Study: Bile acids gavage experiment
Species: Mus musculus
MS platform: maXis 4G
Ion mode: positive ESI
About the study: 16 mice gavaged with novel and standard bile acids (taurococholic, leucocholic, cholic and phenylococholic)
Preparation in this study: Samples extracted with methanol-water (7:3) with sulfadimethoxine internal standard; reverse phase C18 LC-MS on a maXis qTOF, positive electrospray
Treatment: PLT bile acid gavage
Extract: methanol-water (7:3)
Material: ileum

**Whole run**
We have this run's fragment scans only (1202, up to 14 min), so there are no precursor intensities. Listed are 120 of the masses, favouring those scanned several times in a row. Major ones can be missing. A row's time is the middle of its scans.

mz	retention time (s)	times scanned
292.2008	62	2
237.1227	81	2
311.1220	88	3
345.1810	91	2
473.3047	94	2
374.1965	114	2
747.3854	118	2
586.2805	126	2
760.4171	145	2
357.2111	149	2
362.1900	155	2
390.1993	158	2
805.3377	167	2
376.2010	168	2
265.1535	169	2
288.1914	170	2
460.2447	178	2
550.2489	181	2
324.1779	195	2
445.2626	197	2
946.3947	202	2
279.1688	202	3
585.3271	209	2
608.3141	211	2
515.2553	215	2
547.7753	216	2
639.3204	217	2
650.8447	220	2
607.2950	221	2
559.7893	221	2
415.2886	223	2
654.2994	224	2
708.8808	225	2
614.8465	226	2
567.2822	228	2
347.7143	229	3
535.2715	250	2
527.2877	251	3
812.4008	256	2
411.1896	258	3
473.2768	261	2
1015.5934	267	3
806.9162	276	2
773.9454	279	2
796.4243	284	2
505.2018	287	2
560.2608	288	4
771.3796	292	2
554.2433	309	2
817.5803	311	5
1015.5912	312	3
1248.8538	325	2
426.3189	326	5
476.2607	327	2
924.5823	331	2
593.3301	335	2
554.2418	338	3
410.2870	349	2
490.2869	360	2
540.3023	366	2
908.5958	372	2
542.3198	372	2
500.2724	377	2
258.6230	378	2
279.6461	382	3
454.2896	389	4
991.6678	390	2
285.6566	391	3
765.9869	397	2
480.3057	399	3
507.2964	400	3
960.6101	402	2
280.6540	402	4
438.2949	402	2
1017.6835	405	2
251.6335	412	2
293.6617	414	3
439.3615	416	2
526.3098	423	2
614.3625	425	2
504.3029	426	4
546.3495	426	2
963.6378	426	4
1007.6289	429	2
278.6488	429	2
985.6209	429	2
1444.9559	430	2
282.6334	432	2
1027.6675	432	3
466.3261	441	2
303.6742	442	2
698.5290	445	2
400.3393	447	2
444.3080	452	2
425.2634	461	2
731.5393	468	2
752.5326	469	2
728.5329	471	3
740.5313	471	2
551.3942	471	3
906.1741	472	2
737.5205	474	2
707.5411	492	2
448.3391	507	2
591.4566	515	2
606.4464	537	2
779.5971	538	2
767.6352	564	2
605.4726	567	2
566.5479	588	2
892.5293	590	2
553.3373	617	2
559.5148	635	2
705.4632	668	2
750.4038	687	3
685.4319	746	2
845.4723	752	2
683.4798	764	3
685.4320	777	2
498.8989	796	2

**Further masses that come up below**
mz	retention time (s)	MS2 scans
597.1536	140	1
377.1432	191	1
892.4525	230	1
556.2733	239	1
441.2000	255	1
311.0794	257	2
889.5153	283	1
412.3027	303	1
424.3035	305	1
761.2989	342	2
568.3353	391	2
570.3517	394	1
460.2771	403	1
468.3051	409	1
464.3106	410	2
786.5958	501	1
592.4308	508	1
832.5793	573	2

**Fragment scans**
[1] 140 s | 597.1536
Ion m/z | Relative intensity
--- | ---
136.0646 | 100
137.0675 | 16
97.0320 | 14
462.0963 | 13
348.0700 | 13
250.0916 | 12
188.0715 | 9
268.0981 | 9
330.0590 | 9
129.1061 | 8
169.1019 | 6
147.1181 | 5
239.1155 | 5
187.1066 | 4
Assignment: Tentatively Nc1ncnc2c1ncn2C1OC(COP(=O)(O)OC2C(CO)OC(n3cnc4c(N)ncnc43)C2O)C(O)C1O or a related isomer (C20H25N10O10P, [M+H]+). Class: Purine nucleotides.
Assigned peaks:
- 462.0963: C17H17N7O7P+
- 147.1181: C11H15+
Candidates for C20H25N10O10P [M+H]+, with the chance of each:
- Nc1ncnc2c1ncn2C1OC(COP(=O)(O)OC2C(CO)OC(n3cnc4c(N)ncnc43)C2O)C(O)C1O: 23%
- Nc1ncnc2c1ncn2C1OC(COP(=O)(O)OC2C(O)C(CO)OC2n2cnc3c(N)ncnc32)C(O)C1O: 20%
- Nc1ncnc2c1ncn2C1OC(COP(=O)(O)OCC2OC(n3cnc4c(N)ncnc43)C(O)C2O)C(O)C1O: 7%
- Nc1ncnc2c1ncn2C1OC(CO)C(OP(=O)(O)OC2C(CO)OC(n3cnc4c(N)ncnc43)C2O)C1O: 6%
- other: 44%

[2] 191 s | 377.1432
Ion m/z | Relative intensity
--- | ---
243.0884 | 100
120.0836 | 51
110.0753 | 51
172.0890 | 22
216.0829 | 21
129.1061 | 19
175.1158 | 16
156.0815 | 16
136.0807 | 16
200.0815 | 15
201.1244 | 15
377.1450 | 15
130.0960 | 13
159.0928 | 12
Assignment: Tentatively Riboflavin, Cc1cc2nc3c(=O)[nH]c(=O)nc-3n(CC(O)C(O)C(O)CO)c2cc1C (C17H20N4O6, [M+H]+). Class: Pteridines and derivatives.
Assigned peaks:
- 377.1450: C17H21N4O6+ precursor
- 216.0829: C16H10N+
- 201.1244: C9H17N2O3+
- 172.0890: C12H12O+•
- 159.0928: C10H11N2+
- 156.0815: C11H10N+
Candidates for C17H20N4O6 [M+H]+, with the chance of each:
- Riboflavin, Cc1cc2nc3c(=O)[nH]c(=O)nc-3n(CC(O)C(O)C(O)CO)c2cc1C: 58%
- Cc1ccc2c(nc3c(=O)[nH]c(=O)nc-3n2CC(O)C(O)C(O)CO)c1C: 10%
- Cc1cc2nc3[nH]c(=O)n(CC(O)C(O)C(O)CO)c(=O)c3nc2cc1C: 3%
- other: 29%

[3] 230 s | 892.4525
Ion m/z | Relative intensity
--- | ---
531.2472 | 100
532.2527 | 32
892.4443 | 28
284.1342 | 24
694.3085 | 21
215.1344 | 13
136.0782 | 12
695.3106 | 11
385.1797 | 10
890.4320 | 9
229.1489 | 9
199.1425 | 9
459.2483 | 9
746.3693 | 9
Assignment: [M+H]+ of C44H61N9O11; probably CC(C)C(N)C(=O)NC(C(=O)NC(Cc1ccc(O)cc1)C(=O)N1CCCC1C(=O)NC(Cc1c[nH]c2ccccc12)C(=O)NC(C(=O)NC(CCC(N)=O)C(=O)O)C(C)O)C(C)C or a near isomer. Class: Polypeptides. This scan alone may not settle the call.

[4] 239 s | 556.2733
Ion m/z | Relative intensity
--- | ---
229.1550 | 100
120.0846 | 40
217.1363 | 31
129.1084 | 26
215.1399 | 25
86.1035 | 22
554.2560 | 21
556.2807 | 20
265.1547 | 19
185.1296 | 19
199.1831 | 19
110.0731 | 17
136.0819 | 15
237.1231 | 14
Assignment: Tentatively Leu-enkephalin, CC(C)CC(NC(=O)C(Cc1ccccc1)NC(=O)CNC(=O)CNC(=O)C(N)Cc1ccc(O)cc1)C(=O)O or a related isomer (C28H37N5O7, [M+H]+).
Assigned peaks:
- 556.2807: C28H38N5O7+ precursor
- 229.1550: C11H21N2O3+
- 215.1399: C10H19N2O3+
- 185.1296: C9H17N2O2+
Candidates for C28H37N5O7 [M+H]+, with the chance of each:
- Leu-enkephalin, CC(C)CC(NC(=O)C(Cc1ccccc1)NC(=O)CNC(=O)CNC(=O)C(N)Cc1ccc(O)cc1)C(=O)O: 38%
- other: 62%

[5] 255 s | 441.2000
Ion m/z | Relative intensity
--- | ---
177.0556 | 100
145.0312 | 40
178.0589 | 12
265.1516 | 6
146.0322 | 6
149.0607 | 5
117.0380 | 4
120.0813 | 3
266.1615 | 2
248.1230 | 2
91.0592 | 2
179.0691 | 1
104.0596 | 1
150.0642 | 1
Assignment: Diferuloyl putrescine, COc1cc(C=CC(=O)NCCCCNC(=O)C=Cc2ccc(O)c(OC)c2)ccc1O; C24H28N2O6, [M+H]+. No standard was run. Class: Cinnamic acids and derivatives.
Assigned peaks:
- 177.0556: C10H9O3+ feruloyl acylium
- 149.0607: C9H9O2+ from *C=Cc1ccc(O)c(OC)c1
Candidates for C24H28N2O6 [M+H]+, with the chance of each:
- Diferuloyl putrescine, COc1cc(C=CC(=O)NCCCCNC(=O)C=Cc2ccc(O)c(OC)c2)ccc1O: 93%
- other: 7%

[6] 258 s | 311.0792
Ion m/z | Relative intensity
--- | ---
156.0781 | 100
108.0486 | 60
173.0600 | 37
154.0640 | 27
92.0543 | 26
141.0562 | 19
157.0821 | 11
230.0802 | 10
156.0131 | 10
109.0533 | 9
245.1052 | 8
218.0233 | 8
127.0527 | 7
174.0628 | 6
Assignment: Tentative: Sulfadimethoxine (C12H14N4O4S, [M+H]+), c1(OC)nc(NS(=O)(=O)c2ccc(N)cc2)cc(OC)n1, or a close isomer. The spectrum does not separate it from Sulfadoxine (COc1ncnc(NS(=O)(=O)c2ccc(N)cc2)c1OC). (Benzene and substituted derivatives).
Assigned peaks:
- 245.1052: C12H13N4O2+
- 230.0802: C11H10N4O2+•
- 218.0233: C6H8N3O4S+
- 156.0781: C6H10N3O2+
- 156.0131: C6H6NO2S+
- 154.0640: C8H10O3+•
- 141.0562: C7H9O3+
- 108.0486: C3H10NOS+

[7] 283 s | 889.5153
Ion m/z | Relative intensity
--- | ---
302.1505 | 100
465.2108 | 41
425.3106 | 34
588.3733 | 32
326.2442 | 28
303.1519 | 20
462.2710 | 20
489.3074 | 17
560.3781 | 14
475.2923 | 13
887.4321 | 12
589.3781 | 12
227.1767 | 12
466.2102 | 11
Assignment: Tentatively CC(C)CC(N)C(=O)NC(CC(C)C)C(=O)NC(C(=O)NC(C(=O)NC(Cc1ccc(O)cc1)C(=O)N1CCCC1C(=O)NC(Cc1c[nH]c2ccccc12)C(=O)O)C(C)C)C(C)C or a related isomer (C47H68N8O9, [M+H]+). Class: Polypeptides.
Assigned peaks:
- 326.2442: C17H32N3O3+
- 302.1505: C16H20N3O3+
- 227.1767: C12H23N2O2+

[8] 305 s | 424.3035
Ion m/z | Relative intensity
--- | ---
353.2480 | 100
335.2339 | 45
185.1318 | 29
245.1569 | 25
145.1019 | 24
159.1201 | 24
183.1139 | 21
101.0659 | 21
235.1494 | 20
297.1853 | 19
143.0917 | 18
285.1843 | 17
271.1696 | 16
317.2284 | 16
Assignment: Tentatively 7-Ketodeoxycholic acid, CC(CCC(=O)O)C1CCC2C3C(=O)CC4CC(O)CCC4(C)C3CC(O)C12C or a related isomer (C24H38O5, [M+NH4]+).

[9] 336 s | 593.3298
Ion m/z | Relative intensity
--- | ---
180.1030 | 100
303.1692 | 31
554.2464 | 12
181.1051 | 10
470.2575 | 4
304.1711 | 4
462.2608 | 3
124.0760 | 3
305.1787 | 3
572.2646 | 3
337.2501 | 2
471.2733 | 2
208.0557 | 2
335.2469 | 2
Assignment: Tentatively Urobilinogen, CCC1=C(C)C(Cc2[nH]c(Cc3[nH]c(CC4NC(=O)C(C)=C4CC)c(C)c3CCC(=O)O)c(CCC(=O)O)c2C)NC1=O (C33H44N4O6, [M+H]+). Class: Tetrapyrroles and derivatives.
Assigned peaks:
- 180.1030: C10H14NO2+
Candidates for C33H44N4O6 [M+H]+, with the chance of each:
- Urobilinogen, CCC1=C(C)C(Cc2[nH]c(Cc3[nH]c(CC4NC(=O)C(C)=C4CC)c(C)c3CCC(=O)O)c(CCC(=O)O)c2C)NC1=O: 61%
- CCC1=C(C)C(Cc2[nH]c(Cc3[nH]c(CC4NC(=O)C(CC)=C4C)c(C)c3CCC(=O)O)c(CCC(=O)O)c2C)NC1=O: 6%
- other: 33%

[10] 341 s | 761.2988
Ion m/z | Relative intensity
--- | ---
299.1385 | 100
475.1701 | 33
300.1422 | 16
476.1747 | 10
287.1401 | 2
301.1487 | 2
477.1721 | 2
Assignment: Tentatively Bilirubin glucuronide, C=CC1=C(C)C(=Cc2[nH]c(Cc3[nH]c(C=C4NC(=O)C(C)=C4C=C)c(C)c3CCC(=O)O)c(CCC(=O)OC3OC(C(=O)O)C(O)C(O)C3O)c2C)NC1=O or a related isomer (C39H44N4O12, [M+H]+). Class: Tetrapyrroles and derivatives.
Assigned peaks:
- 299.1385: C14H21NO6+•
Candidates for C39H44N4O12 [M+H]+, with the chance of each:
- Bilirubin glucuronide, C=CC1=C(C)C(=Cc2[nH]c(Cc3[nH]c(C=C4NC(=O)C(C)=C4C=C)c(C)c3CCC(=O)O)c(CCC(=O)OC3OC(C(=O)O)C(O)C(O)C3O)c2C)NC1=O: 23%
- mono(glucosyluronic acid)bilirubin, C=CC1=C(C)C(=Cc2[nH]c(Cc3[nH]c(C=C4NC(=O)C(C)=C4C=C)c(C)c3CCC(=O)OC3OC(C(=O)O)C(O)C(O)C3O)c(CCC(=O)O)c2C)NC1=O: 21%
- C=CC1=C(C)C(=Cc2[nH]c(Cc3[nH]c(C=C4NC(=O)C(C)=C4C=C)c(C)c3CCC(=O)O)c(CCC(=O)OC3C(O)C(O)OC(C(=O)O)C3O)c2C)NC1=O: 3%
- C=CC1=C(C)C(=Cc2[nH]c(Cc3[nH]c(C=C4NC(=O)C(C)=C4C=C)c(C)c3CCC(=O)O)c(CCC(=O)OC3C(O)OC(C(=O)O)C(O)C3O)c2C)NC1=O: 3%
- other: 50%

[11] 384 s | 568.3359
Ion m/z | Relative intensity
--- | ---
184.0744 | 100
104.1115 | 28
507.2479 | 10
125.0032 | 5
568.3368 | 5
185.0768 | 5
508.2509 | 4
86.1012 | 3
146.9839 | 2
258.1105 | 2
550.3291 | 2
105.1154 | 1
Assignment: Probably LPC 22:6, C30H50NO7P, as [M+H]+.
Assigned peaks:
- 568.3368: C30H51NO7P+ precursor
- 184.0744: C5H15NO4P+

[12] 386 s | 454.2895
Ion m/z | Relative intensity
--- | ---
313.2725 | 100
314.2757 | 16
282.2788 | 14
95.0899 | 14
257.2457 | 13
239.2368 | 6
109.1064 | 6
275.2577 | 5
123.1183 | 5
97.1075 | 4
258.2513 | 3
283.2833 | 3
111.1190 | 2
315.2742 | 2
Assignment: Level 3: LPE 16:0 | C21H44NO7P | [M+H]+. The spectrum gives chain length, not branching or attachment site.
Assigned peaks:
- 282.2788: C18H36NO+
- 239.2368: C16H31O+
- 123.1183: C9H15+

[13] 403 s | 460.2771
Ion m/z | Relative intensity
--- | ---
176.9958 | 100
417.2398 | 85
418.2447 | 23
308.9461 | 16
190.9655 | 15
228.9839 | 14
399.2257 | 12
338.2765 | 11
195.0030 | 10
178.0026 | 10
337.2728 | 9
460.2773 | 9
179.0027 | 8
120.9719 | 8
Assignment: Probably LPE O-16:1, C21H44NO6P, as [M+Na]+. This scan alone may not settle the call.
Assigned peaks:
- 460.2773: C21H44NNaO6P+ precursor
- 417.2398: C19H39NaO6P+
- 337.2728: C19H38NaO3+
- 195.0030: C3H9NaO6P+

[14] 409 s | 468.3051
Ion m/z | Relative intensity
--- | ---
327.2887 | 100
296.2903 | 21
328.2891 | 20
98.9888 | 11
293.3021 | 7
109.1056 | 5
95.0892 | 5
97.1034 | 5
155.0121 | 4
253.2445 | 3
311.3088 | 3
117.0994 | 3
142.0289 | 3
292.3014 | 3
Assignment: LPE 17:0, C22H46NO7P, [M+H]+; lysophosphatidylethanolamine by its class-specific fragments.

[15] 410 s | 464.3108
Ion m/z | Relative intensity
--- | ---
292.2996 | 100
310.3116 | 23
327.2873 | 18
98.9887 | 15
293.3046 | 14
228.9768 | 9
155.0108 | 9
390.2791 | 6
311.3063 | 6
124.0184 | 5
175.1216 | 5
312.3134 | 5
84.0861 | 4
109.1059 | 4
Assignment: Probably LPE O-18:2, C23H46NO6P, as [M+H]+.
Assigned peaks:
- 390.2791: C20H41NO4P+
- 310.3116: C20H40NO+
- 292.2996: C20H38N+
- 155.0108: C3H8O5P+

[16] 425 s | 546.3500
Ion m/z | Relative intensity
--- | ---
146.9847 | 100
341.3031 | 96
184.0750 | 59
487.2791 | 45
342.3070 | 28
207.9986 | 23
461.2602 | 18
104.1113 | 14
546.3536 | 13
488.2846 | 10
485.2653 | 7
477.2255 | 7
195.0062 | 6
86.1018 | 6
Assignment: Probably LPC 18:0, C26H54NO7P, as [M+Na]+.
Assigned peaks:
- 546.3536: C26H54NNaO7P+ precursor
- 487.2791: C23H45NaO7P+
- 207.9986: C3H8NNaO6P+
- 146.9847: C4H4O4P+

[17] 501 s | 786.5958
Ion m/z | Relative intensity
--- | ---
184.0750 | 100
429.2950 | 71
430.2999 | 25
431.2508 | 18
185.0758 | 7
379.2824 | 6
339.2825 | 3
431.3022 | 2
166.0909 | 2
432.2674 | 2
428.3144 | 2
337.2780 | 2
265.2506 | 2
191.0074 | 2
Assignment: [M+H]+ of PC 36:2, C44H84NO8P (rule-based lipid annotation).
Assigned peaks:
- 184.0750: C5H15NO4P+

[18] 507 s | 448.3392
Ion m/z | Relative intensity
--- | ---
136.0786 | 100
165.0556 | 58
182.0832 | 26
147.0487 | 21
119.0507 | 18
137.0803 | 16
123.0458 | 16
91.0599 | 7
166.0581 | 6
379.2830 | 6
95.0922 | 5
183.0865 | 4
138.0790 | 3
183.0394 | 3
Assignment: Level 2: C27H45NO4 | [M+H]+ | CCCCCCCCCCCCCCCCCC(=O)NC(Cc1ccc(O)cc1)C(=O)O The spectrum does not place double bonds or branches.
Assigned peaks:
- 165.0556: C9H9O3+

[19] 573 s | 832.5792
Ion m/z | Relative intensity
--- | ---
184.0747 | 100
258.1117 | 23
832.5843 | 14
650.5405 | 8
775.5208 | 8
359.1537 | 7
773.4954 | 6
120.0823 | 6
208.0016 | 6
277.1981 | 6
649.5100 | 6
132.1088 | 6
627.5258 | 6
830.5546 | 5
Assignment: PC 40:7, C48H82NO8P, [M+H]+; phosphatidylcholine by its class-specific fragments.
Assigned peaks:
- 832.5843: C48H83NO8P+ precursor
- 258.1117: C8H21NO6P+
- 208.0016: C5H7NO6P+
- 184.0747: C5H15NO4P+
- 120.0823: C8H10N+

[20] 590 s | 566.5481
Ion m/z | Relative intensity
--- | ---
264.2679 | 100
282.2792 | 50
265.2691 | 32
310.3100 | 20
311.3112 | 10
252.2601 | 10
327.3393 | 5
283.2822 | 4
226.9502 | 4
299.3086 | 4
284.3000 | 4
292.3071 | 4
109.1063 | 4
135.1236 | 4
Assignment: Level 3: Cer 18:1;O2/18:0 | C36H71NO3 | [M+H]+.
Assigned peaks:
- 282.2792: C18H36NO+

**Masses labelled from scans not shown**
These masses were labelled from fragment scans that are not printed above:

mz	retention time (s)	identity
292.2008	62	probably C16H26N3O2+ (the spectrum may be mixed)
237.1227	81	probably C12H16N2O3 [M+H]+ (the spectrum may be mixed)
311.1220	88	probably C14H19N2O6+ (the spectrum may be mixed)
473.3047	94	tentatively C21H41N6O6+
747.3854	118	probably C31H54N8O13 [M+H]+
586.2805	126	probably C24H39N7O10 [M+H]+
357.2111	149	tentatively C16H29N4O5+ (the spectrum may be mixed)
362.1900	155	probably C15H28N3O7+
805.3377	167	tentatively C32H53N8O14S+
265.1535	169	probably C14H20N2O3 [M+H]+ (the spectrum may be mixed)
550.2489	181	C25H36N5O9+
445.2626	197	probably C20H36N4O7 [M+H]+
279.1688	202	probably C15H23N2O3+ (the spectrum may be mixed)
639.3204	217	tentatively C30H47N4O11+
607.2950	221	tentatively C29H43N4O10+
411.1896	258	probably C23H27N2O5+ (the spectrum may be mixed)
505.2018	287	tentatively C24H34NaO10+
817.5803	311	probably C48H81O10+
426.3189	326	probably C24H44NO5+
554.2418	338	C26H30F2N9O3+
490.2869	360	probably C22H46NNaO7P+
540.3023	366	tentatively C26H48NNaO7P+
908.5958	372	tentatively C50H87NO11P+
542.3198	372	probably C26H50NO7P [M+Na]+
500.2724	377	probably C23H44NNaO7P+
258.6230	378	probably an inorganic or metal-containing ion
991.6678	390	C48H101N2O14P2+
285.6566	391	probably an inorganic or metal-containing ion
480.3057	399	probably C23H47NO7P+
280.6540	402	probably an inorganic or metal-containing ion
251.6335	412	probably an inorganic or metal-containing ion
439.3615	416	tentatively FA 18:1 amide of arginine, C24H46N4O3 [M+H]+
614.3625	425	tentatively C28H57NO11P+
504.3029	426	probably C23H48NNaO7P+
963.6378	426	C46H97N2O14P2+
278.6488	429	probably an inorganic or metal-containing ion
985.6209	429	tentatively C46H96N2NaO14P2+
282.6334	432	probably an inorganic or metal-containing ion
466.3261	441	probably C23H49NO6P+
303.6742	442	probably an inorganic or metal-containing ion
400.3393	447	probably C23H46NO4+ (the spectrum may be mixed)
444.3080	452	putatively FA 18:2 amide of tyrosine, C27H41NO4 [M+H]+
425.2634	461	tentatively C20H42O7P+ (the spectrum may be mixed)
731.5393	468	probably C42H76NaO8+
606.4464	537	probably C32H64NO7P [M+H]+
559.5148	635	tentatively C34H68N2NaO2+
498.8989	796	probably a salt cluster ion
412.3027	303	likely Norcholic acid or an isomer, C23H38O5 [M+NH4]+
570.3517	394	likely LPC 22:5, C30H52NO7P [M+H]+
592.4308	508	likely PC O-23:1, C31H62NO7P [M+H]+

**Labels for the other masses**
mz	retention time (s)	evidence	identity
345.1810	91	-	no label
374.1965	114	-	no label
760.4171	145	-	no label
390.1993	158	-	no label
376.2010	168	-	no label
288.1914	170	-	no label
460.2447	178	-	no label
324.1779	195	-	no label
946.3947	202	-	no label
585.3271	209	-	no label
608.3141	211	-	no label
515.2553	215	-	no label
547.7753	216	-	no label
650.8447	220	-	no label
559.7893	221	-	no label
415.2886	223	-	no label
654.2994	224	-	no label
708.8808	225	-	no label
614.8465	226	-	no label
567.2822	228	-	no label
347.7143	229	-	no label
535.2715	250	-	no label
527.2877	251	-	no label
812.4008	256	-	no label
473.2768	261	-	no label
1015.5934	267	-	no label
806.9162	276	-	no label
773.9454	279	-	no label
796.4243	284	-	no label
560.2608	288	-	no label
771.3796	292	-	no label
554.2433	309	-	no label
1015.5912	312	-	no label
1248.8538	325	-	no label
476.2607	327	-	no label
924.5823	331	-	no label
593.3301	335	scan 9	tentatively Urobilinogen, C33H44N4O6 [M+H]+
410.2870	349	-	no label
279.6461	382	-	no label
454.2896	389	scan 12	LPE 16:0, C21H44NO7P [M+H]+
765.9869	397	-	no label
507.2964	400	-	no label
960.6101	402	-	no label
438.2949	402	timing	probably [M+H]+ of the molecule that gives 460.2771 (likely LPE O-16:1)
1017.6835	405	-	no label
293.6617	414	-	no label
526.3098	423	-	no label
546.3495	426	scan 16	likely LPC 18:0, C26H54NO7P [M+Na]+
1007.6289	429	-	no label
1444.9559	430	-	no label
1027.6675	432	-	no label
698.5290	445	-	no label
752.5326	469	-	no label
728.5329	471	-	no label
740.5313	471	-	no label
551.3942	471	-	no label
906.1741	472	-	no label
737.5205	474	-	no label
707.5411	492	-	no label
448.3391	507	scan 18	putatively CCCCCCCCCCCCCCCCCC(=O)NC(Cc1ccc(O)cc1)C(=O)O or an isomer, C27H45NO4 [M+H]+
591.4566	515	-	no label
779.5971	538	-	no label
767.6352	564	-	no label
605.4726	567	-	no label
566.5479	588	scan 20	Cer 18:1;O2/18:0, C36H71NO3 [M+H]+
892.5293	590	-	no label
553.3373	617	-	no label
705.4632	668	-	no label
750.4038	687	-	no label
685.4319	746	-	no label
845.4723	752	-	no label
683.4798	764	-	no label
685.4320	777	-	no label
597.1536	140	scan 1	tentatively Nc1ncnc2c1ncn2C1OC(COP(=O)(O)OC2C(CO)OC(n3cnc4c(N)ncnc43)C2O)C(O)C1O or an isomer, C20H25N10O10P [M+H]+
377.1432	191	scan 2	tentatively Riboflavin, C17H20N4O6 [M+H]+
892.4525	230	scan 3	likely CC(C)C(N)C(=O)NC(C(=O)NC(Cc1ccc(O)cc1)C(=O)N1CCCC1C(=O)NC(Cc1c[nH]c2ccccc12)C(=O)NC(C(=O)NC(CCC(N)=O)C(=O)O)C(C)O)C(C)C or an isomer, C44H61N9O11 [M+H]+
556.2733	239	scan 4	tentatively Leu-enkephalin or an isomer, C28H37N5O7 [M+H]+, often an added standard
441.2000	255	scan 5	Diferuloyl putrescine, C24H28N2O6 [M+H]+
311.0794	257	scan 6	tentatively Sulfadimethoxine or an isomer, C12H14N4O4S [M+H]+, often an added standard
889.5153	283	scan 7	tentatively CC(C)CC(N)C(=O)NC(CC(C)C)C(=O)NC(C(=O)NC(C(=O)NC(Cc1ccc(O)cc1)C(=O)N1CCCC1C(=O)NC(Cc1c[nH]c2ccccc12)C(=O)O)C(C)C)C(C)C or an isomer, C47H68N8O9 [M+H]+
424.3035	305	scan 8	tentatively 7-Ketodeoxycholic acid or an isomer, C24H38O5 [M+NH4]+
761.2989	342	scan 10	tentatively Bilirubin glucuronide or an isomer, C39H44N4O12 [M+H]+
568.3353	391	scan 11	likely LPC 22:6, C30H50NO7P [M+H]+
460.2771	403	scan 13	likely LPE O-16:1, C21H44NO6P [M+Na]+
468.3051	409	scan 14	LPE 17:0, C22H46NO7P [M+H]+
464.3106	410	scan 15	likely LPE O-18:2, C23H46NO6P [M+H]+
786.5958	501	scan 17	PC 36:2, C44H84NO8P [M+H]+
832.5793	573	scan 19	PC 40:7, C48H82NO8P [M+H]+

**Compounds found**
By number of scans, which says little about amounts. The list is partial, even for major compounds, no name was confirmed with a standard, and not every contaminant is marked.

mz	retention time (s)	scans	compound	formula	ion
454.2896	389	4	LPE 16:0	C21H44NO7P	[M+H]+
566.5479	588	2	Cer 18:1;O2/18:0	C36H71NO3	[M+H]+
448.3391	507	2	putatively CCCCCCCCCCCCCCCCCC(=O)NC(Cc1ccc(O)cc1)C(=O)O or an isomer	C27H45NO4	[M+H]+
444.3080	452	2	putatively FA 18:2 amide of tyrosine	C27H41NO4	[M+H]+
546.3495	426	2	likely LPC 18:0	C26H54NO7P	[M+Na]+
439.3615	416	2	tentatively FA 18:1 amide of arginine	C24H46N4O3	[M+H]+
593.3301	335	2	tentatively Urobilinogen	C33H44N4O6	[M+H]+
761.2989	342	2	tentatively Bilirubin glucuronide or an isomer	C39H44N4O12	[M+H]+
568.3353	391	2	likely LPC 22:6	C30H50NO7P	[M+H]+
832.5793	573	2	PC 40:7	C48H82NO8P	[M+H]+
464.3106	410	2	likely LPE O-18:2	C23H46NO6P	[M+H]+
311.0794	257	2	tentatively Sulfadimethoxine or an isomer, often an added standard	C12H14N4O4S	[M+H]+
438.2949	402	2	likely LPE O-16:1	C21H44NO6P	probably [M+H]+
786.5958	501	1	PC 36:2	C44H84NO8P	[M+H]+
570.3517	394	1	likely LPC 22:5	C30H52NO7P	[M+H]+
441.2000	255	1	Diferuloyl putrescine	C24H28N2O6	[M+H]+
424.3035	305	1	tentatively 7-Ketodeoxycholic acid or an isomer	C24H38O5	[M+NH4]+
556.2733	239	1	tentatively Leu-enkephalin or an isomer, often an added standard	C28H37N5O7	[M+H]+
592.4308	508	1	likely PC O-23:1	C31H62NO7P	[M+H]+
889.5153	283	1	tentatively CC(C)CC(N)C(=O)NC(CC(C)C)C(=O)NC(C(=O)NC(C(=O)NC(Cc1ccc(O)cc1)C(=O)N1CCCC1C(=O)NC(Cc1c[nH]c2ccccc12)C(=O)O)C(C)C)C(C)C or an isomer	C47H68N8O9	[M+H]+
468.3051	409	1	LPE 17:0	C22H46NO7P	[M+H]+
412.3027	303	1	likely Norcholic acid or an isomer	C23H38O5	[M+NH4]+
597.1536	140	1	tentatively Nc1ncnc2c1ncn2C1OC(COP(=O)(O)OC2C(CO)OC(n3cnc4c(N)ncnc43)C2O)C(O)C1O or an isomer	C20H25N10O10P	[M+H]+
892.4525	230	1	likely CC(C)C(N)C(=O)NC(C(=O)NC(Cc1ccc(O)cc1)C(=O)N1CCCC1C(=O)NC(Cc1c[nH]c2ccccc12)C(=O)NC(C(=O)NC(CCC(N)=O)C(=O)O)C(C)O)C(C)C or an isomer	C44H61N9O11	[M+H]+
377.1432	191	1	tentatively Riboflavin	C17H20N4O6	[M+H]+